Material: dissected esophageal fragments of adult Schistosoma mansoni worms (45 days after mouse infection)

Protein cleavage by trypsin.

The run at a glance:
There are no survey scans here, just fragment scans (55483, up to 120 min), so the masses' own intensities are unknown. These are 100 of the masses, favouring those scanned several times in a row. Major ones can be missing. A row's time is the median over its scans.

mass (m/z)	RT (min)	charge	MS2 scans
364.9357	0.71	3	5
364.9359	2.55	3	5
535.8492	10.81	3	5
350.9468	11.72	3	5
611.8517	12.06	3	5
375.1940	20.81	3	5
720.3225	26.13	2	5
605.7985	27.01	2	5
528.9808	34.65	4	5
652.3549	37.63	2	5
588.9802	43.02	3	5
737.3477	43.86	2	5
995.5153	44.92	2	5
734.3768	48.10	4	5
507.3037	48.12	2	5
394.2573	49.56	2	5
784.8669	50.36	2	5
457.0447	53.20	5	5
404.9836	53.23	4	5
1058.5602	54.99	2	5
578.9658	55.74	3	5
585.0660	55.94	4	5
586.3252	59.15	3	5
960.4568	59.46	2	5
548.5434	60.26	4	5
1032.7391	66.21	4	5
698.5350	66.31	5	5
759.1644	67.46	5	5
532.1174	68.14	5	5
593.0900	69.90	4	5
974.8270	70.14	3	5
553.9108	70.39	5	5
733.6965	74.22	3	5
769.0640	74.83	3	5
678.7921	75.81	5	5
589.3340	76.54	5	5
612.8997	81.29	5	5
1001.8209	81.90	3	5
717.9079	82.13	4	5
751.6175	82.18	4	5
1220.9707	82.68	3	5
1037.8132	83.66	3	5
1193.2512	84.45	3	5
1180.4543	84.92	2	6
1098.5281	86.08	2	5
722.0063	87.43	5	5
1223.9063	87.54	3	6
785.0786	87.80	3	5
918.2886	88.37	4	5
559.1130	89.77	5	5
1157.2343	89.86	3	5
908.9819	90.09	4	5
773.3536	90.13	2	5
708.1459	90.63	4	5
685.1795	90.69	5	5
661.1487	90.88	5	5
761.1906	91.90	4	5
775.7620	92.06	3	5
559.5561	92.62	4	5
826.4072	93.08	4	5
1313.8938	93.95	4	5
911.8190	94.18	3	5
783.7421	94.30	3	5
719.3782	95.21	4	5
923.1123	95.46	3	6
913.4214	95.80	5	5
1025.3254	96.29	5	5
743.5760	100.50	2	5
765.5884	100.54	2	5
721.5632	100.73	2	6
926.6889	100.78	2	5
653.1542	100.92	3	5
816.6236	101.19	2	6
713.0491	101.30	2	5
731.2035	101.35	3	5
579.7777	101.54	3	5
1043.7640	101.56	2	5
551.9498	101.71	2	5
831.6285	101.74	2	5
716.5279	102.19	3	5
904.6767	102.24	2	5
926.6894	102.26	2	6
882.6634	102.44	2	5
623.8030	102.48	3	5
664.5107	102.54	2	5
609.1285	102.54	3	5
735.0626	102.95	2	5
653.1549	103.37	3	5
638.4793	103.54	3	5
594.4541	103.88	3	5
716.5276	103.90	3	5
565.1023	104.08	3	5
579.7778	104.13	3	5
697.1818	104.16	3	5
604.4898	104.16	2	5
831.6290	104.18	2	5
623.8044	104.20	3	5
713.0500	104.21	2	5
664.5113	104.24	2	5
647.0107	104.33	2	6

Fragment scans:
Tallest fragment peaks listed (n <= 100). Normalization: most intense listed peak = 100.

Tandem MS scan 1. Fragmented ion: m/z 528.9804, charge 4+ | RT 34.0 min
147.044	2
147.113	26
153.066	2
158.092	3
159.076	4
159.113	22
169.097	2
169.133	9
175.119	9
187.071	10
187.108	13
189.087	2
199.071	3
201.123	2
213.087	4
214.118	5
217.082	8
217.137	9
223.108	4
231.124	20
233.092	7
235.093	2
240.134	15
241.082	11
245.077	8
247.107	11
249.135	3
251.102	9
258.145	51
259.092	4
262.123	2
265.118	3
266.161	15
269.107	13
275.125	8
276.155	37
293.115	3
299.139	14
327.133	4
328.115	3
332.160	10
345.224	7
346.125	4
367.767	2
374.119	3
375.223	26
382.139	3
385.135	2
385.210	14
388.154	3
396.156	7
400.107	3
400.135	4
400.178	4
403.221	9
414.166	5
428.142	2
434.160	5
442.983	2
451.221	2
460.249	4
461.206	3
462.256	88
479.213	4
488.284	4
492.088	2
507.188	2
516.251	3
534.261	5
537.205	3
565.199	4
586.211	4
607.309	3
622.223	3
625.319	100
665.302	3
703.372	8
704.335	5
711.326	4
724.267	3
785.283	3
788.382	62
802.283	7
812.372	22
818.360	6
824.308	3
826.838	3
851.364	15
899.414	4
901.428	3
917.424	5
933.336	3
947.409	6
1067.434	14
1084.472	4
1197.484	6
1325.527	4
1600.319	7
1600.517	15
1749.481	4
Matched peaks:
* 147.113 = y1
* 159.076 = internal-GE-CO
* 159.113 = internal-SV-CO
* 169.097 = internal-SV-H2O
* 187.071 = internal-GE
* 187.108 = internal-SV
* 189.087 = internal-TD-CO
* 199.071 = internal-TD-H2O
* 217.082 = internal-TD
* 223.108 = internal-YS-CO
* 233.092 = internal-YS-H2O
* 241.082 = internal-EE-H2O
* 245.077 = internal-DE
* 249.135 = b2-NH3
* 251.102 = internal-YS
* 258.145 = y2-H2O
* 259.092 = internal-EE
* 265.118 = internal-EY-CO
* 266.161 = b2
* 269.107 = internal-HM
* 275.125 = internal-HH
* 276.155 = y2
* 293.115 = internal-EY
* 299.139 = internal-YY-CO
* 327.133 = internal-YY
* 328.115 = internal-ETD-H2O
* 346.125 = internal-ETD
* 374.119 = internal-DEE
* 375.223 = y3
* 385.210 = b3-H2O
* 396.156 = internal-YYS-H2O
* 403.221 = b3
* 414.166 = internal-YYS
* 462.256 = y4
* 479.213 = internal-YSVE
* 516.251 = b4-H2O
* 534.261 = b4
* 537.205 = internal-HHMM
* 607.309 = y5-H2O
* 625.319 = y5
* 665.302 = b5
* 788.382 = y6
* 851.364 = b7
* 899.414 = y7-H2O
* 917.424 = y7
* 1067.434 = b9
* 1325.527 = b11
Putative IDs: {"KHHMMGETDEEYYSVEK": "high"}

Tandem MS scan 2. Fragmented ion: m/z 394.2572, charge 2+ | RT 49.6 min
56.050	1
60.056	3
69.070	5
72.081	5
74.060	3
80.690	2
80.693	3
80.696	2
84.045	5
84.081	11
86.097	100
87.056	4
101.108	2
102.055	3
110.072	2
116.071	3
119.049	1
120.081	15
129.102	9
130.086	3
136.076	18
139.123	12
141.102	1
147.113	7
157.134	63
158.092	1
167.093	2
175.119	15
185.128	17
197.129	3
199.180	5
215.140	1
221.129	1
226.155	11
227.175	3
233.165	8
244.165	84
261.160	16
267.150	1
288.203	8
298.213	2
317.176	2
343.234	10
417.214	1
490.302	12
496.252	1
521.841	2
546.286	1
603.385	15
Matched peaks:
* 72.081 = imm. V
* 84.081 = imm. K-NH3
* 86.097 = imm. L/I
* 101.108 = imm. K
* 120.081 = imm. F
* 129.102 = y1-H2O
* 130.086 = y1-NH3
* 147.113 = y1
* 157.134 = a2
* 185.128 = b2
* 197.129 = internal-VP
* 199.180 = internal-LL-CO
* 226.155 = y2-H2O
* 227.175 = internal-LL
* 233.165 = internal-LF-CO
* 244.165 = y2
* 261.160 = internal-LF
* 298.213 = b3
* 343.234 = y3
* 490.302 = y4
* 603.385 = y5
Putative IDs: {"ALLFVPK": "high"}

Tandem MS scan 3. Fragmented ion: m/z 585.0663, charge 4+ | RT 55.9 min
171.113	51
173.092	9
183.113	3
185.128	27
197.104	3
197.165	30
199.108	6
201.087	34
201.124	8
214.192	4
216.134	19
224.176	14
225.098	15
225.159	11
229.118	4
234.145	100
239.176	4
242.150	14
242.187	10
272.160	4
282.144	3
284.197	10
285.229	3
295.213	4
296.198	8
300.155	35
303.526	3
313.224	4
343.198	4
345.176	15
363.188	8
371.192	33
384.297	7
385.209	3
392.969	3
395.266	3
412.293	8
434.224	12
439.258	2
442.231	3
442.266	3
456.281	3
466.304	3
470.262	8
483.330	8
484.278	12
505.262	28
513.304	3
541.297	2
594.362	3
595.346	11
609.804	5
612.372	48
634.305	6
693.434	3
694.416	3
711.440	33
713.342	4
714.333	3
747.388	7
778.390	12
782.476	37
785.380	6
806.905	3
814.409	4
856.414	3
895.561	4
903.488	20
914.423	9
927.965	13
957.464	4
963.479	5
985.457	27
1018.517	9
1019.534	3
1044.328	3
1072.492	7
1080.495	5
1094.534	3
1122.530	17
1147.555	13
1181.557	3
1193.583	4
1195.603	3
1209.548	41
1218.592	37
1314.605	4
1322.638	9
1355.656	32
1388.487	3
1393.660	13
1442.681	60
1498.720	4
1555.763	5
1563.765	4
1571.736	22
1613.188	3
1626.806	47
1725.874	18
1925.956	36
Matched peaks:
* 171.113 = internal-AV
* 173.092 = y3-H2O(2+)
* 183.113 = internal-LS-H2O
* 185.128 = internal-LA
* 197.104 = internal-SH-CO
* 201.087 = internal-AE
* 201.124 = internal-LS
* 214.192 = a2
* 216.134 = y2-H2O
* 224.176 = b2-H2O
* 225.098 = internal-SH
* 225.159 = b2-NH3
* 229.118 = internal-EV
* 234.145 = y2
* 242.150 = internal-AVA
* 242.187 = b2
* 272.160 = internal-ALS
* 282.144 = internal-VAE-H2O
* 284.197 = internal-LAV
* 285.229 = a3
* 295.213 = b3-H2O
* 296.198 = b3-NH3
* 300.155 = internal-VAE
* 313.224 = b3
* 345.176 = y3-H2O
* 363.188 = y3
* 371.192 = internal-AVAE
* 384.297 = a4
* 385.209 = internal-IEAA
* 395.266 = b4-NH3
* 412.293 = b4
* 434.224 = y4
* 466.304 = b5-NH3
* 483.330 = b5
* 505.262 = y5
* 594.362 = b6-H2O
* 595.346 = b6-NH3
* 609.804 = y11(2+)
* 612.372 = b6
* 634.305 = y6
* 693.434 = b7-H2O
* 694.416 = b7-NH3
* 711.440 = b7
* 747.388 = y7
* 778.390 = y14(2+)
* 782.476 = b8
* 895.561 = b9
* 903.488 = y8
* 927.965 = y17(2+)
* 963.479 = y18(2+)
* 1018.517 = y9
* 1147.555 = y10
* 1218.592 = y11
* 1355.656 = y12
* 1442.681 = y13
* 1555.763 = y14
* 1626.806 = y15
* 1725.874 = y16
* 1925.956 = y18
Putative IDs: {"KLAVAEVALSHAEDRIEAAESK": "high"}

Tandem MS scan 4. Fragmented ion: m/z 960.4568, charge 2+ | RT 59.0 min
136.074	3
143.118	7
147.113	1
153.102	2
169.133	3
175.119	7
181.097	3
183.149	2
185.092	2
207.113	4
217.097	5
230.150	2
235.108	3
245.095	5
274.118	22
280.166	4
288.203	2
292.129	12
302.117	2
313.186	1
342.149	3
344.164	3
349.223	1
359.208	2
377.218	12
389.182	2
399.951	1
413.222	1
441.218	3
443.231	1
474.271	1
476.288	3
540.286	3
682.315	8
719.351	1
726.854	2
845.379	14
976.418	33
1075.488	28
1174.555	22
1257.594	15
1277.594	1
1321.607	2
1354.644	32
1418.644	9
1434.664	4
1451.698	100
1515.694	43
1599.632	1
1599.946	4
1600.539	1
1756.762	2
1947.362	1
Matched peaks:
* 136.074 = imm. Y
* 175.119 = y1
* 207.113 = a2
* 217.097 = b2-H2O
* 235.108 = b2
* 245.095 = internal-PM(ox)
* 274.118 = b3-H2O
* 292.129 = b3
* 342.149 = internal-PPM(ox)
* 344.164 = internal-PM(ox)V
* 441.218 = internal-PPM(ox)V
* 443.231 = internal-PM(ox)VV
* 540.286 = internal-PPM(ox)VV
* 682.315 = y5
* 845.379 = y6
* 976.418 = y7
* 1075.488 = y8
* 1174.555 = y9
* 1257.594 = y10-CH4SO
* 1354.644 = y11-CH4SO
* 1418.644 = y11
* 1451.698 = y12-CH4SO
* 1515.694 = y12
Putative IDs: {"FSGIPPM(ox)VVMYSQYER": "high"}

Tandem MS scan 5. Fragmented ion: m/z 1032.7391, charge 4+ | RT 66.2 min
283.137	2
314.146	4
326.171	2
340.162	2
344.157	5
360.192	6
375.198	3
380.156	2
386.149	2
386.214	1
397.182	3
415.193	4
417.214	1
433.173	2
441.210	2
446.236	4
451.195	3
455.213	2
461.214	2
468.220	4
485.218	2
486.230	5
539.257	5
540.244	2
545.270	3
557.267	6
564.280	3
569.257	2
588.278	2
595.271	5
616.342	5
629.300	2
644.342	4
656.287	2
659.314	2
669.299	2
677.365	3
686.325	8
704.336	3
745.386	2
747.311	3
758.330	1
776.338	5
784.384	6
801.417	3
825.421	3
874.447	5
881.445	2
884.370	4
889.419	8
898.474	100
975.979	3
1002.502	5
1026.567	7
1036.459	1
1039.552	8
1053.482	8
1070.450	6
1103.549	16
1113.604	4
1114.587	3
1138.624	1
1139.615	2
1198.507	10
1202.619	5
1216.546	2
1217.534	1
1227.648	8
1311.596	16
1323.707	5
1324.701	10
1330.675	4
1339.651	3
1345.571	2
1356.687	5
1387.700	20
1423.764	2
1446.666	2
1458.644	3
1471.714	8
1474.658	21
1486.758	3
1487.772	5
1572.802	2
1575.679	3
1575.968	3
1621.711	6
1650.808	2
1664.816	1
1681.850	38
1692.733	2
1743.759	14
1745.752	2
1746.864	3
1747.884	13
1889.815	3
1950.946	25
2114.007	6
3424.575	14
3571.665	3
Matched peaks:
* 283.137 = b4-H2O
* 314.146 = internal-GGQA
* 326.171 = internal-DPL
* 340.162 = b5-H2O
* 344.157 = internal-TGGQ
* 375.198 = y3
* 386.149 = internal-PQC(cam)
* 433.173 = internal-YPGD
* 446.236 = y4
* 455.213 = internal-PLDE
* 468.220 = b6-H2O
* 485.218 = internal-PQC(cam)V
* 486.230 = b6
* 539.257 = b7-H2O
* 540.244 = b7-NH3
* 557.267 = b7
* 569.257 = internal-PLDEN
* 595.271 = internal-PGDPLD
* 616.342 = y6
* 656.287 = internal-PLDENS
* 686.325 = b8-H2O
* 704.336 = b8
* 747.311 = internal-PQC(cam)VFD
* 801.417 = y8
* 881.445 = y9-NH3
* 898.474 = y9
* 975.979 = y19(2+)
* 1026.567 = y10
* 1113.604 = y11
* 1227.648 = y12
* 1339.651 = y24(2+)
* 1356.687 = y13
* 1471.714 = y14
* 1664.816 = y16-NH3
* 1681.850 = y16
* 1950.946 = y19
* 2114.007 = y20
* 3424.575 = y30
* 3571.665 = y31
Putative IDs: {"AATGGQAFPQC(cam)VFDHWQIYPGDPLDENSKPGQAVAEAR": "fairly high"}

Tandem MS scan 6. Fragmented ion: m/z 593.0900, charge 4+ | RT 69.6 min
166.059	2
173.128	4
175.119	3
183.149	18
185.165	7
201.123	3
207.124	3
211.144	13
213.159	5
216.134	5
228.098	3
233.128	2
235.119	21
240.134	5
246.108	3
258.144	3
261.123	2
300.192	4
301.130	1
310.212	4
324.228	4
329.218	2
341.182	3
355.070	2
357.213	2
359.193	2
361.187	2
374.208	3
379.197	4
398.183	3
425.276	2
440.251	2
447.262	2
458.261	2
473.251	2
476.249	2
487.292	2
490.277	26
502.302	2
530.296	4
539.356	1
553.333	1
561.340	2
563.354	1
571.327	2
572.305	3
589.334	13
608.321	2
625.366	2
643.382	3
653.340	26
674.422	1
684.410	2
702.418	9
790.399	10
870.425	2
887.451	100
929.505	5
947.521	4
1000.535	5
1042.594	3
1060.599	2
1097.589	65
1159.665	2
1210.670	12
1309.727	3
Matched peaks:
* 173.128 = internal-SL-CO
* 175.119 = y1
* 183.149 = internal-PL-CO
* 185.165 = internal-LV-CO
* 201.123 = internal-SL
* 207.124 = internal-PH-CO
* 211.144 = internal-PL
* 213.159 = internal-LV
* 216.134 = b2
* 228.098 = internal-TGS-H2O
* 233.128 = internal-YP-CO
* 235.119 = internal-PH
* 240.134 = internal-GSL-H2O
* 246.108 = internal-TGS
* 258.144 = internal-GSL
* 261.123 = internal-YP
* 300.192 = internal-SLV
* 301.130 = internal-HY
* 310.212 = internal-VLP
* 324.228 = internal-PLI
* 357.213 = internal-GSLV
* 359.193 = internal-ITGS
* 361.187 = b3-H2O
* 374.208 = internal-YPL
* 379.197 = b3
* 398.183 = internal-PHY
* 425.276 = internal-PLIT
* 473.251 = y4-NH3
* 476.249 = b4
* 487.292 = internal-YPLI
* 490.277 = y4
* 502.302 = internal-KYPL
* 561.340 = a5
* 571.327 = b5-H2O
* 572.305 = b5-NH3
* 589.334 = b5
* 608.321 = internal-PIPHY
* 653.340 = y5
* 674.422 = a6
* 684.410 = b6-H2O
* 702.418 = b6
* 790.399 = y6
* 870.425 = y7-NH3
* 887.451 = y7
* 929.505 = b9-H2O
* 947.521 = b9
* 1000.535 = y8
* 1042.594 = b10-H2O
* 1060.599 = b10
* 1097.589 = y9
* 1159.665 = b11
* 1210.670 = y10
Putative IDs: {"SKYPLITGSLVLPIPHYPAFR": "high"}

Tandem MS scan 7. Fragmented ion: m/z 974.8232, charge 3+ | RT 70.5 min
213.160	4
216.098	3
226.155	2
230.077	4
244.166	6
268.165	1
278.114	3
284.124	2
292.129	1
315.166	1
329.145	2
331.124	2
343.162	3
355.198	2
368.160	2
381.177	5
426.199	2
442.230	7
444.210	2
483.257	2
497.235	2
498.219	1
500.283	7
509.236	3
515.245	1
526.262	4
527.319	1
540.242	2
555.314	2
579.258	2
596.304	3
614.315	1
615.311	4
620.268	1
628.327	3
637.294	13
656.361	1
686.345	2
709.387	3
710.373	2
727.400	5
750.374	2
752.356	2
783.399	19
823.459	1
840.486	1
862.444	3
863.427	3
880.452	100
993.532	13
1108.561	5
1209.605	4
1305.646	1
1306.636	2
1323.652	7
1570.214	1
Matched peaks:
* 213.160 = b2
* 216.098 = internal-NT
* 226.155 = y2-H2O
* 230.077 = internal-ND
* 244.166 = y2
* 278.114 = internal-YN
* 284.124 = internal-PAD
* 292.129 = internal-AYG
* 329.145 = internal-VND
* 331.124 = internal-NTD
* 343.162 = internal-NDI
* 355.198 = y3-NH3
* 368.160 = internal-YGF
* 381.177 = internal-PPAD
* 442.230 = b4
* 444.210 = internal-NDIT
* 483.257 = y4-NH3
* 500.283 = y4
* 509.236 = internal-PPADQ
* 527.319 = a5
* 540.242 = internal-PADQQ
* 555.314 = b5
* 596.304 = y11-H2O(2+)
* 615.311 = y5
* 637.294 = internal-PPADQQ
* 656.361 = b6
* 686.345 = y6
* 709.387 = b7-H2O
* 710.373 = b7-NH3
* 727.400 = b7
* 783.399 = y7
* 823.459 = b8-NH3
* 840.486 = b8
* 862.444 = y8-H2O
* 863.427 = y8-NH3
* 880.452 = y8
* 993.532 = y9
* 1108.561 = y10
* 1209.605 = y11
* 1305.646 = y12-H2O
* 1306.636 = y12-NH3
* 1323.652 = y12
Putative IDs: {"LVNDITAIGTAYGFYNTDLPPADQQPK": "high"}

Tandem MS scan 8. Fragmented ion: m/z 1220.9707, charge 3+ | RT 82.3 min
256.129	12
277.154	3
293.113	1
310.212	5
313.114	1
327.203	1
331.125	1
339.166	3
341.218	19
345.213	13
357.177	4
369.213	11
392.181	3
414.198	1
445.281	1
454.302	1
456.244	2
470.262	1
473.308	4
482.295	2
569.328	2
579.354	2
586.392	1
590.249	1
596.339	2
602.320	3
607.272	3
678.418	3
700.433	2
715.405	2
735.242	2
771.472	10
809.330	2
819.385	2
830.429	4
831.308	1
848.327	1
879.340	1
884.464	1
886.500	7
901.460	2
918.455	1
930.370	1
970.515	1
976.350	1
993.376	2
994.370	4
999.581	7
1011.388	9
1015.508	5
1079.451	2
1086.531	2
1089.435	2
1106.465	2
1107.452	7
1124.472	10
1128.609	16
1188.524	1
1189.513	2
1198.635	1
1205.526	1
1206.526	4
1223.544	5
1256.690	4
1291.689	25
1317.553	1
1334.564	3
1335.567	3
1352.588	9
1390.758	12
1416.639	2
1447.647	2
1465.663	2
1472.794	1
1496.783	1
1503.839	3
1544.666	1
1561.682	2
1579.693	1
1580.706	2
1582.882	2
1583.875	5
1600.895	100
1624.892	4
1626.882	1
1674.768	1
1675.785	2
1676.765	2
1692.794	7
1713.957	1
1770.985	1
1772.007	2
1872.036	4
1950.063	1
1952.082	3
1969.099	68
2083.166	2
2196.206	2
Matched peaks:
* 256.129 = internal-PTG
* 277.154 = b2
* 293.113 = internal-YE
* 310.212 = internal-PLV
* 313.114 = internal-DNT-H2O
* 327.203 = y3-H2O
* 331.125 = internal-DNT
* 339.166 = internal-ELN-H2O
* 341.218 = internal-LNI
* 345.213 = y3
* 357.177 = internal-ELN
* 369.213 = internal-IPTG
* 392.181 = b3
* 414.198 = internal-LDAN
* 456.244 = internal-VELN
* 470.262 = internal-ELNI
* 473.308 = y4
* 586.392 = y5
* 590.249 = b5-NH3
* 602.320 = internal-PLVYE
* 607.272 = b5
* 700.433 = y6
* 715.405 = internal-PLVYEL
* 771.472 = y7
* 809.330 = b7
* 879.340 = b8-NH3
* 886.500 = y8
* 993.376 = b9-H2O
* 994.370 = b9-NH3
* 999.581 = y9
* 1011.388 = b9
* 1106.465 = b10-H2O
* 1107.452 = b10-NH3
* 1124.472 = b10
* 1205.526 = b11-H2O
* 1206.526 = b11-NH3
* 1223.544 = b11
* 1291.689 = y11
* 1334.564 = b12-H2O
* 1335.567 = b12-NH3
* 1352.588 = b12
* 1390.758 = y12
* 1447.647 = b13-H2O
* 1465.663 = b13
* 1503.839 = y13
* 1582.882 = y14-H2O
* 1583.875 = y14-NH3
* 1600.895 = y14
* 1692.794 = b15
* 1770.985 = y16
* 1872.036 = y17
* 1952.082 = y18-NH3
* 1969.099 = y18
* 2196.206 = y20
Putative IDs: {"YLDNTSDSDIVELNIPTGIPLVYELDANLKPTK": "high"}

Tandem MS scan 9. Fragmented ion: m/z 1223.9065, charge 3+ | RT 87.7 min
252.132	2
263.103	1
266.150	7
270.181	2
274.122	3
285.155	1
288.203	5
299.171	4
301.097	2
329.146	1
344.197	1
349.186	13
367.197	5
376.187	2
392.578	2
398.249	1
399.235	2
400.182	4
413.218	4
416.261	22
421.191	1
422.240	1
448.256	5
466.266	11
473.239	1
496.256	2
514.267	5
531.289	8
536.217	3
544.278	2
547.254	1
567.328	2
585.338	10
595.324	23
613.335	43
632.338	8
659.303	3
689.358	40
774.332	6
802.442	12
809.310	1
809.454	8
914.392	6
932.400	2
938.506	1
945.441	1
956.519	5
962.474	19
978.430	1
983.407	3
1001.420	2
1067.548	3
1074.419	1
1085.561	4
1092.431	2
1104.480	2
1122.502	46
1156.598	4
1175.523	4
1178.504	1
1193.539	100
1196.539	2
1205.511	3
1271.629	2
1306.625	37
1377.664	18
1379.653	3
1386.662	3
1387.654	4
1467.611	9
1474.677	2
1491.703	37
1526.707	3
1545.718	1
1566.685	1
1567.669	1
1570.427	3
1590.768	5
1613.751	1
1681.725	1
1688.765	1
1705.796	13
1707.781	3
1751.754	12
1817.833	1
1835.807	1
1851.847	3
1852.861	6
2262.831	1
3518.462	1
Matched peaks:
* 263.103 = internal-FD
* 266.150 = y4(2+)
* 274.122 = internal-C(cam)L
* 285.155 = internal-VNA
* 288.203 = y2
* 299.171 = internal-NAI
* 329.146 = internal-DVN
* 344.197 = internal-PVF
* 367.197 = internal-PPAT
* 376.187 = internal-VFE
* 398.249 = y3-H2O
* 399.235 = y3-NH3
* 400.182 = internal-DVNA
* 413.218 = b4
* 416.261 = y3
* 421.191 = internal-C(cam)LF
* 466.266 = internal-PPATV
* 473.239 = internal-PVFE
* 496.256 = b5-H2O
* 514.267 = b5
* 531.289 = y4
* 536.217 = internal-C(cam)LFD
* 544.278 = internal-PVFEA
* 585.338 = a6
* 595.324 = b6-H2O
* 613.335 = b6
* 632.338 = y5
* 659.303 = internal-PVFEAD
* 689.358 = y6
* 802.442 = y7
* 809.454 = b8
* 938.506 = b9-H2O
* 945.441 = y8-NH3
* 956.519 = b9
* 962.474 = y8
* 1067.548 = b10-H2O
* 1085.561 = b10
* 1104.480 = y9-H2O
* 1122.502 = y9
* 1156.598 = b11
* 1175.523 = y10-H2O
* 1193.539 = y10
* 1271.629 = b12
* 1306.625 = y11
* 1377.664 = y12
* 1386.662 = b13
* 1387.654 = b13 isotope
* 1474.677 = y13-NH3
* 1491.703 = y13
* 1526.707 = b15-H2O
* 1590.768 = y14
* 1688.765 = y15-NH3
* 1705.796 = y15
* 1817.833 = b17
* 1852.861 = y16
Putative IDs: {"FPPATVPVFEADDGTC(cam)LFDVNAIAC(cam)C(cam)LGTDQLR": "high"}

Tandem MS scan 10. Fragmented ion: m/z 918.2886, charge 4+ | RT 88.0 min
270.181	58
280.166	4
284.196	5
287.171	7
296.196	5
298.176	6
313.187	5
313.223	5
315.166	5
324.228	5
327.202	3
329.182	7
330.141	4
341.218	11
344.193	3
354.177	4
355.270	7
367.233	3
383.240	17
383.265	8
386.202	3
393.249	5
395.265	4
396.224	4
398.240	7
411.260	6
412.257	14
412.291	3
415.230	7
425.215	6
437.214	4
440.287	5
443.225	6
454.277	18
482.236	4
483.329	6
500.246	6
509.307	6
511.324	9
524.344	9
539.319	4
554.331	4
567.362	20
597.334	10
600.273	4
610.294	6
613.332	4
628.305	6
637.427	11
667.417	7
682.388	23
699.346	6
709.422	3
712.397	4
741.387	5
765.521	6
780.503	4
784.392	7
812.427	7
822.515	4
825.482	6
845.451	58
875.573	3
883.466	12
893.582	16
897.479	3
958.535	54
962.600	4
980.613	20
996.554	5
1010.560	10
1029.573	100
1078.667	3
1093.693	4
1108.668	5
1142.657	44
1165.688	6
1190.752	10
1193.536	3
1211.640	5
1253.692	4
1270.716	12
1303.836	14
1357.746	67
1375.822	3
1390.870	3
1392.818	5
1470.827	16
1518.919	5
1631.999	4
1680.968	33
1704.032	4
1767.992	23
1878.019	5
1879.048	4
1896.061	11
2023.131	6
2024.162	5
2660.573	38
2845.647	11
Matched peaks:
* 270.181 = b3
* 280.166 = internal-PLS-H2O
* 284.196 = internal-AVL
* 298.176 = internal-PLS
* 313.187 = internal-QLA
* 315.166 = internal-SGGI
* 324.228 = internal-PLI
* 329.182 = internal-ISQ
* 341.218 = internal-AVLG
* 344.193 = internal-KQS
* 355.270 = a4
* 383.240 = y3
* 383.265 = b4
* 396.224 = internal-IGQP
* 411.260 = internal-PLSL
* 412.291 = a5
* 437.214 = internal-DIAH
* 440.287 = b5
* 454.277 = y4
* 483.329 = a6
* 511.324 = b6
* 524.344 = internal-PLSLL
* 539.319 = internal-PLISQ
* 567.362 = y5
* 637.427 = internal-PLSLLL
* 682.388 = y6
* 712.397 = b9
* 825.482 = b10
* 845.451 = y7
* 958.535 = y8
* 1010.560 = b12
* 1029.573 = y9
* 1142.657 = y10
* 1253.692 = y11-NH3
* 1270.716 = y11
* 1357.746 = y12
* 1470.827 = y13
* 1680.968 = y15
* 1767.992 = y16
* 1896.061 = y17
* 2024.162 = y18
* 2660.573 = y24
* 2845.647 = y26
Putative IDs: {"VAVLGASGGIGQPLSLLLKQSPLISQLALYDIAHVK": "high"}

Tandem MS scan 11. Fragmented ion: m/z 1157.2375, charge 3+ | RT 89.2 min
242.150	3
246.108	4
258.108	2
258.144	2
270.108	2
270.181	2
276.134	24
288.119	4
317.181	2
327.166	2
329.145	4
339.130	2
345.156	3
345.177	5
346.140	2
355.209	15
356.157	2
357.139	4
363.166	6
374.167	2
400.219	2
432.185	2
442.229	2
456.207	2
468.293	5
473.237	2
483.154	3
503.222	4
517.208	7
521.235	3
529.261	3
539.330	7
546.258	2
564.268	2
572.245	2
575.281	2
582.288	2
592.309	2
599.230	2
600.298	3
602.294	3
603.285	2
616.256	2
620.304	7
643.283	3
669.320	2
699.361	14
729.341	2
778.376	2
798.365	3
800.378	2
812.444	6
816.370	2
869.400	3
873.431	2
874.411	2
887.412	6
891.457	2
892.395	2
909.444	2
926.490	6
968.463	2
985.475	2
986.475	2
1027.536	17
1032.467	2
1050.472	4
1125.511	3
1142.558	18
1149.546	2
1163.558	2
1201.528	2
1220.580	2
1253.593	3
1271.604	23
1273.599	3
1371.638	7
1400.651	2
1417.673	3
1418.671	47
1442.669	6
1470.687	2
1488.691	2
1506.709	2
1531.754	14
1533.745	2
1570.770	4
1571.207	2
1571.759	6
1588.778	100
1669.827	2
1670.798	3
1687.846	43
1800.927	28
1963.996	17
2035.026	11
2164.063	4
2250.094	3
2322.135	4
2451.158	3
Matched peaks:
* 242.150 = internal-LQ
* 246.108 = internal-SSA
* 258.108 = internal-QE
* 258.144 = internal-SAV
* 270.108 = internal-EAS-H2O
* 270.181 = internal-LVG
* 276.134 = b2
* 288.119 = internal-EAS
* 329.145 = internal-QEA
* 345.156 = b3-H2O
* 345.177 = internal-SSAV
* 346.140 = b3-NH3
* 355.209 = y3
* 363.166 = b3
* 374.167 = internal-QSSA
* 400.219 = internal-SALQ
* 432.185 = b4-H2O
* 442.229 = internal-ALQE
* 468.293 = y4
* 503.222 = b5-H2O
* 521.235 = b5
* 539.330 = y5
* 592.309 = a6
* 602.294 = b6-H2O
* 620.304 = b6
* 699.361 = y6
* 778.376 = b8
* 812.444 = y7
* 891.457 = b9
* 926.490 = y8
* 1027.536 = y9
* 1142.558 = y10
* 1253.593 = y11-H2O
* 1271.604 = y11
* 1400.651 = y12-H2O
* 1418.671 = y12
* 1488.691 = b15-H2O
* 1506.709 = b15
* 1531.754 = y13
* 1570.770 = y14-H2O
* 1571.759 = y14-NH3
* 1588.778 = y14
* 1669.827 = y15-H2O
* 1687.846 = y15
* 1800.927 = y16
* 1963.996 = y17
* 2035.026 = y18
* 2164.063 = y19
* 2322.135 = y21
Putative IDs: {"FQSSAVSALQEASEAYLVGLFEDTNLC(cam)AIHAK": "high"}

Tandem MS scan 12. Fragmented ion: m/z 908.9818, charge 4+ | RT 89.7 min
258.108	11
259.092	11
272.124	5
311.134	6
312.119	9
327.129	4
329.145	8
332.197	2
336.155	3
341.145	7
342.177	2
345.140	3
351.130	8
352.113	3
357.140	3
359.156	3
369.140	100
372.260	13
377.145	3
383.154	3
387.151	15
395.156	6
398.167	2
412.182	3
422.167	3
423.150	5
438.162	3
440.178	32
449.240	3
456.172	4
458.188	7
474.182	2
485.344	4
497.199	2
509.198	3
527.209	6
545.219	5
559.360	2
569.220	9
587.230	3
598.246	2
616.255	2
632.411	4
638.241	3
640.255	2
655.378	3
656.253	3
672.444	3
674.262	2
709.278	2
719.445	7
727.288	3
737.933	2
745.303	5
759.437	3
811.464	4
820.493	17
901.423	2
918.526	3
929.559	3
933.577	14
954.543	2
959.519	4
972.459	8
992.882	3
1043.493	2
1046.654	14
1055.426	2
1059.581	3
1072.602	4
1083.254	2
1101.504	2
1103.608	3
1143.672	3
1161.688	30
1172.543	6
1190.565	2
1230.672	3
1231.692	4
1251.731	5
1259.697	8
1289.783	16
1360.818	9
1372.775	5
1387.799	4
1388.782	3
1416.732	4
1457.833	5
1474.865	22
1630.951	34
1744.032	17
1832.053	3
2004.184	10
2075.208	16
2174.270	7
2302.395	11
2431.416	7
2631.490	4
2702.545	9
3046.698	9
Matched peaks:
* 258.108 = internal-EQ
* 259.092 = b2
* 272.124 = internal-AEA
* 311.134 = internal-EQA-H2O
* 329.145 = internal-EQA
* 332.197 = internal-AFL
* 336.155 = internal-TSF
* 342.177 = internal-GVNA
* 345.140 = internal-ADGT
* 359.156 = a3
* 369.140 = b3-H2O
* 372.260 = y3
* 387.151 = b3
* 440.178 = b4-H2O
* 449.240 = internal-LTSF
* 458.188 = b4
* 485.344 = y4
* 569.220 = b5-H2O
* 587.230 = b5
* 632.411 = y5
* 640.255 = b6-H2O
* 719.445 = y6
* 737.933 = y13(2+)
* 820.493 = y7
* 933.577 = y8
* 1046.654 = y9
* 1143.672 = y10-H2O
* 1161.688 = y10
* 1251.731 = y23(2+)
* 1289.783 = y11
* 1360.818 = y12
* 1457.833 = y13-NH3
* 1474.865 = y13
* 1630.951 = y15
* 1744.032 = y16
* 2004.184 = y18
* 2075.208 = y19
* 2302.395 = y21
* 2431.416 = y22
* 2631.490 = y24
* 2702.545 = y25
* 3046.698 = y29
Putative IDs: {"EEQAEADGTAEAEKVAFLLGVNAKDLLTSFLKPK": "high"}

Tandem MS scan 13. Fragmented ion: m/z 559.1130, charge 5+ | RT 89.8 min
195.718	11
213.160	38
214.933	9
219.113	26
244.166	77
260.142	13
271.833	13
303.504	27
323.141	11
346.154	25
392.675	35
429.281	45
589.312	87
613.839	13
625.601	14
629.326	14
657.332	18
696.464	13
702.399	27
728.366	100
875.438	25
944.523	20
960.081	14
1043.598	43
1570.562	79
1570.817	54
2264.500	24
Matched peaks:
* 213.160 = b2
* 244.166 = y2
* 346.154 = internal-C(cam)GK
* 429.281 = y4
* 589.312 = y5
* 702.399 = y6
* 944.523 = y8
* 1043.598 = y9
Putative IDs: {"LVTSRGPGTAFAFAMKLVELLC(cam)GKPK": "fairly high"}

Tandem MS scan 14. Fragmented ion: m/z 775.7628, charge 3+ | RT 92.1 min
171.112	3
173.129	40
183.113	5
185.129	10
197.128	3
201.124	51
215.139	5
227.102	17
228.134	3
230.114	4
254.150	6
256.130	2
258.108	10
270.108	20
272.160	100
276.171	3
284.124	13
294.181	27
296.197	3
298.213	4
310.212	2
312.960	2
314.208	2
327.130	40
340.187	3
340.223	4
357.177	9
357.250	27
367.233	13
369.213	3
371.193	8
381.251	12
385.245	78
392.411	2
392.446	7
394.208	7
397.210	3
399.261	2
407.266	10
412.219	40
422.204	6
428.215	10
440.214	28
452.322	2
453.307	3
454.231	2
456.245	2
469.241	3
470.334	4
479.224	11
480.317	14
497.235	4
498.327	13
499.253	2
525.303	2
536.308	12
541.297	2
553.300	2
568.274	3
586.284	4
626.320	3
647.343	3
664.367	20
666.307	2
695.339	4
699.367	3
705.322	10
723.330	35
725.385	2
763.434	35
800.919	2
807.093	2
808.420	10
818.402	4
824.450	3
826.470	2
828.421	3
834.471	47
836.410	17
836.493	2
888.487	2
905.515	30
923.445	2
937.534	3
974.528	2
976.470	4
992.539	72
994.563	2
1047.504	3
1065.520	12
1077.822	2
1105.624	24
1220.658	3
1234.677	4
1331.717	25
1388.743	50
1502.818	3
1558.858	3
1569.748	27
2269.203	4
Matched peaks:
* 171.112 = internal-VA
* 173.129 = a2
* 183.113 = b2-H2O
* 185.129 = internal-AL
* 201.124 = b2
* 227.102 = internal-PE
* 228.134 = internal-VQ
* 230.114 = internal-SAA
* 254.150 = b3-H2O
* 258.108 = internal-QE
* 270.108 = internal-PGD
* 272.160 = b3
* 276.171 = y2-H2O
* 284.124 = internal-GPE
* 294.181 = y2
* 298.213 = internal-ALI
* 327.130 = internal-PGDG
* 340.187 = internal-PEI
* 357.177 = internal-VQE
* 357.250 = a4
* 367.233 = b4-H2O
* 371.193 = internal-QEI
* 381.251 = internal-LIPG
* 385.245 = b4
* 397.210 = internal-IGPE
* 407.266 = y3
* 428.215 = internal-AVQE
* 440.214 = internal-PGDGI
* 470.334 = a5
* 480.317 = b5-H2O
* 497.235 = internal-PGDGIG
* 498.327 = b5
* 536.308 = y4
* 647.343 = y5-NH3
* 664.367 = y5
* 763.434 = y6
* 824.450 = b9
* 834.471 = y7
* 888.487 = y8-NH3
* 905.515 = y8
* 937.534 = b10
* 974.528 = y9-H2O
* 992.539 = y9
* 994.563 = b11
* 1105.624 = y10
* 1220.658 = b13
* 1234.677 = y11
* 1331.717 = y12
* 1388.743 = y13
* 1558.858 = y15
Putative IDs: {"TVALIPGDGIGPEISAAVQEIFK": "high"}

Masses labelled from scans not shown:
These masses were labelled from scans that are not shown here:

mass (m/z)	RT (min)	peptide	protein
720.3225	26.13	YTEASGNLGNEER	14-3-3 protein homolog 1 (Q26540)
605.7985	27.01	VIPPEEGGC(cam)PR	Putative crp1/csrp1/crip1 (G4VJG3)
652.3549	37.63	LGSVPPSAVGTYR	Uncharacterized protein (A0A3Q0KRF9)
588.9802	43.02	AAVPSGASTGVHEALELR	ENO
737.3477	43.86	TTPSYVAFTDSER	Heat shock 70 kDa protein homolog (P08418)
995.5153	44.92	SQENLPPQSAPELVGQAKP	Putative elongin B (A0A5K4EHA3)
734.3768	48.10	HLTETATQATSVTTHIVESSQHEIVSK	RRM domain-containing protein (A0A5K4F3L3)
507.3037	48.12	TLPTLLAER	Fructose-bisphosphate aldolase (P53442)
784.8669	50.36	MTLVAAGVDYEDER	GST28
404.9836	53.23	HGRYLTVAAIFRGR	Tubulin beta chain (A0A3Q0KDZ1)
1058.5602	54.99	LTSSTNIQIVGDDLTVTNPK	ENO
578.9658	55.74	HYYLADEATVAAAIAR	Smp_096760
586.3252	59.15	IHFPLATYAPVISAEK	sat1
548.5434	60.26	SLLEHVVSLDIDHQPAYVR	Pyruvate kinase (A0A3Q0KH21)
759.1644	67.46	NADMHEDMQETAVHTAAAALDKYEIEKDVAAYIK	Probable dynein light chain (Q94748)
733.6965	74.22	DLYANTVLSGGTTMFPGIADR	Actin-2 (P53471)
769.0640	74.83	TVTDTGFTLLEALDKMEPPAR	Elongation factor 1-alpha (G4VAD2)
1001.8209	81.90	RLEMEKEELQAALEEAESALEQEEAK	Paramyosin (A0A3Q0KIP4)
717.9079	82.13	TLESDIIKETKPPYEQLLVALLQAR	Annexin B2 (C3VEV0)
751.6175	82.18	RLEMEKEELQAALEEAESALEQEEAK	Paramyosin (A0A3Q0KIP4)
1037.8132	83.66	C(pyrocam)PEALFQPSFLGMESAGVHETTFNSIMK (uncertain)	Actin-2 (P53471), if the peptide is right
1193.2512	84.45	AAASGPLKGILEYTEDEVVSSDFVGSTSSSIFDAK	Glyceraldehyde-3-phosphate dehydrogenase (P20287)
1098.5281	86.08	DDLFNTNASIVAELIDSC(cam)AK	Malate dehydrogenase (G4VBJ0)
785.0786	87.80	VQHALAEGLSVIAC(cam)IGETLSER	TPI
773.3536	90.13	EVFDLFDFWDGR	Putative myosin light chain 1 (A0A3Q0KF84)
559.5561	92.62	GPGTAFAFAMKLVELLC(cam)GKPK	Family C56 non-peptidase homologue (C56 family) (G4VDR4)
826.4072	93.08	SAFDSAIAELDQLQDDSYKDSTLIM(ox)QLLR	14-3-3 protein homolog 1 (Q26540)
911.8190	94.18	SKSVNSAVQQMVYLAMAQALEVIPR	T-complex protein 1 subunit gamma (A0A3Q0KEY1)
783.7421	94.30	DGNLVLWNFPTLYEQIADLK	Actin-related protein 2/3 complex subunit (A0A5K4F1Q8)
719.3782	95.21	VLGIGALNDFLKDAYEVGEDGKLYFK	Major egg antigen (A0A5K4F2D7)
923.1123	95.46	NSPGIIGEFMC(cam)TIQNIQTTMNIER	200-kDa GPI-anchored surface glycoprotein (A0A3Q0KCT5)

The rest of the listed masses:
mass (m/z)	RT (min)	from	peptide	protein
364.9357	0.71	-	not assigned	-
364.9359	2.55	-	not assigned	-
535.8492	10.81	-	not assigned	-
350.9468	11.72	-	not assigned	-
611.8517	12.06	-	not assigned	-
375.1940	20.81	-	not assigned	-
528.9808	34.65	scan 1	KHHMMGETDEEYYSVEK	GST28
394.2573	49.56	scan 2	ALLFVPK	Putative heat shock protein (A0A3Q0KHG3)
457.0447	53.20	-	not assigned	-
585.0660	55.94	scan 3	KLAVAEVALSHAEDRIEAAESK	a variant or close relative of Tropomyosin-2 (P42638)
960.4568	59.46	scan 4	FSGIPPM(ox)VVMYSQYER	Troponin t, invertebrate, putative (A0A5K4EZE2)
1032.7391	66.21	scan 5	AATGGQAFPQC(cam)VFDHWQIYPGDPLDENSKPGQAVAEAR	Tr-type G domain-containing protein (A0A5K4F8X9)
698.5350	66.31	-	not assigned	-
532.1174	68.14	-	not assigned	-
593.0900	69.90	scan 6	SKYPLITGSLVLPIPHYPAFR	Voltage-dependent anion-selective channel,putative (G4M1U8)
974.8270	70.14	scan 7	LVNDITAIGTAYGFYNTDLPPADQQPK	Heat shock protein 70 (Hsp70)-4, putative (C4QFX9)
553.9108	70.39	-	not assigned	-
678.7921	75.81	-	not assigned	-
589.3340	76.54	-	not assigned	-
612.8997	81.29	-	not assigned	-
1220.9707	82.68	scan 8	YLDNTSDSDIVELNIPTGIPLVYELDANLKPTK	Smp_096760
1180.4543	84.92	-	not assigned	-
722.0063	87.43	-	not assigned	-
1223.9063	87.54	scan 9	FPPATVPVFEADDGTC(cam)LFDVNAIAC(cam)C(cam)LGTDQLR	Elongation factor 1-gamma, putative (G4LXB1)
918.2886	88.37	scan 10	VAVLGASGGIGQPLSLLLKQSPLISQLALYDIAHVK	Malate dehydrogenase (G4VBJ0)
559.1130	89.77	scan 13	LVTSRGPGTAFAFAMKLVELLC(cam)GKPK	Family C56 non-peptidase homologue (C56 family) (G4VDR4)
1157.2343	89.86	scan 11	FQSSAVSALQEASEAYLVGLFEDTNLC(cam)AIHAK	a variant or close relative of Histone H3 (C4QJB5)
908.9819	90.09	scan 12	EEQAEADGTAEAEKVAFLLGVNAKDLLTSFLKPK	Paramyosin (A0A3Q0KIP4)
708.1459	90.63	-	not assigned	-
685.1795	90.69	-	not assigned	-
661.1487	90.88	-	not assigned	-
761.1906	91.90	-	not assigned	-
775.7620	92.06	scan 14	TVALIPGDGIGPEISAAVQEIFK	Isocitrate dehydrogenase [NAD] subunit, mitochondrial (A0A3Q0KUU4)
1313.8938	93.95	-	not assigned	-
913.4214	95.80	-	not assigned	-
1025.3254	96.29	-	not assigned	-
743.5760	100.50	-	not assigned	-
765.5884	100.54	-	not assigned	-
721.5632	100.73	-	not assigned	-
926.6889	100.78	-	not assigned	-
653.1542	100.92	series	likely a PEG-type polymer or detergent, one of a series 44.026 Da apart in neutral mass	-
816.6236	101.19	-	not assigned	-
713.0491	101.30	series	likely a PEG-type polymer or detergent, one of a series 44.026 Da apart in neutral mass	-
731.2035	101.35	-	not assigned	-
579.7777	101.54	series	likely a PEG-type polymer or detergent, one of a series 44.026 Da apart in neutral mass	-
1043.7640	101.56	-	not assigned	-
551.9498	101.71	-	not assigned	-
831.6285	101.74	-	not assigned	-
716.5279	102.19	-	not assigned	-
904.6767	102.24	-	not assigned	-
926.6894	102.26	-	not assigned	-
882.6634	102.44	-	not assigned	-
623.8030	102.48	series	likely a PEG-type polymer or detergent, one of a series 44.026 Da apart in neutral mass	-
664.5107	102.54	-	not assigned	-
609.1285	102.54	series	likely a PEG-type polymer or detergent, one of a series 44.026 Da apart in neutral mass	-
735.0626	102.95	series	likely a PEG-type polymer or detergent, one of a series 44.026 Da apart in neutral mass	-
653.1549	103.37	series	likely a PEG-type polymer or detergent, one of a series 44.026 Da apart in neutral mass	-
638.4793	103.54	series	likely a PEG-type polymer or detergent, one of a series 44.026 Da apart in neutral mass	-
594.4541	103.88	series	likely a PEG-type polymer or detergent, one of a series 44.026 Da apart in neutral mass	-
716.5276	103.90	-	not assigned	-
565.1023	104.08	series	likely a PEG-type polymer or detergent, one of a series 44.026 Da apart in neutral mass	-
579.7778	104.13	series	likely a PEG-type polymer or detergent, one of a series 44.026 Da apart in neutral mass	-
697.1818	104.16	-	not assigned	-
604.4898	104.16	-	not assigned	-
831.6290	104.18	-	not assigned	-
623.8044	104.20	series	likely a PEG-type polymer or detergent, one of a series 44.026 Da apart in neutral mass	-
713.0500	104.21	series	likely a PEG-type polymer or detergent, one of a series 44.026 Da apart in neutral mass	-
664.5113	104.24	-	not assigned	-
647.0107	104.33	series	likely a PEG-type polymer or detergent, one of a series 44.026 Da apart in neutral mass	-

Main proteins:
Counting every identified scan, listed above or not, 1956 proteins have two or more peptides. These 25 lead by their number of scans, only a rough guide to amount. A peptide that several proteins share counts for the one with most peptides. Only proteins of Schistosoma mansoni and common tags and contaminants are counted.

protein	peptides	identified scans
Paramyosin (A0A3Q0KIP4)	200	691
Actin-2 (P53471)	63	528
Basement membrane-specific heparan sulfate proteoglycan core protein (A0A5K4F322)	297	500
non-specific serine/threonine protein kinase (A0A5K4ELN3)	283	383
Paramyosin (P06198)	95	348
Spectrin alpha chain (A0A5K4F8H0)	150	244
Filamin (A0A3Q0KB95)	131	213
Titin (A0A5K4F423)	176	199
Putative heat shock protein (A0A3Q0KHG3)	62	189
Tubulin beta chain (A0A3Q0KDZ1)	45	188
200-kDa GPI-anchored surface glycoprotein (A0A3Q0KCT5)	79	187
Heat shock 70 kDa protein homolog (P08418)	55	183
Enolase (ENO, Q27877)	43	180
Glyceraldehyde-3-phosphate dehydrogenase (P20287)	33	167
Fructose-bisphosphate aldolase (P53442)	37	163
Spectrin beta chain (A0A3Q0KNV9)	98	154
Paramyosin (A0A3Q0KFC9)	95	149
Pyruvate kinase (A0A3Q0KH21)	45	137
Calcium-transporting ATPase (A0A5K4EN06)	53	129
Nesprin-1 (A0A5K4FED1)	105	128
Alpha-1,4 glucan phosphorylase (A0A3Q0KNL7)	52	126
Elongation factor 1-alpha (G4VAD2)	34	124
Heat shock protein HSP60, putative (A0A3Q0KC41)	39	114
Glutathione S-transferase class-mu 28 kDa isozyme (GST28, P09792)	19	114
Erythrocyte membrane protein, putative (A0A5K4F7L8)	61	113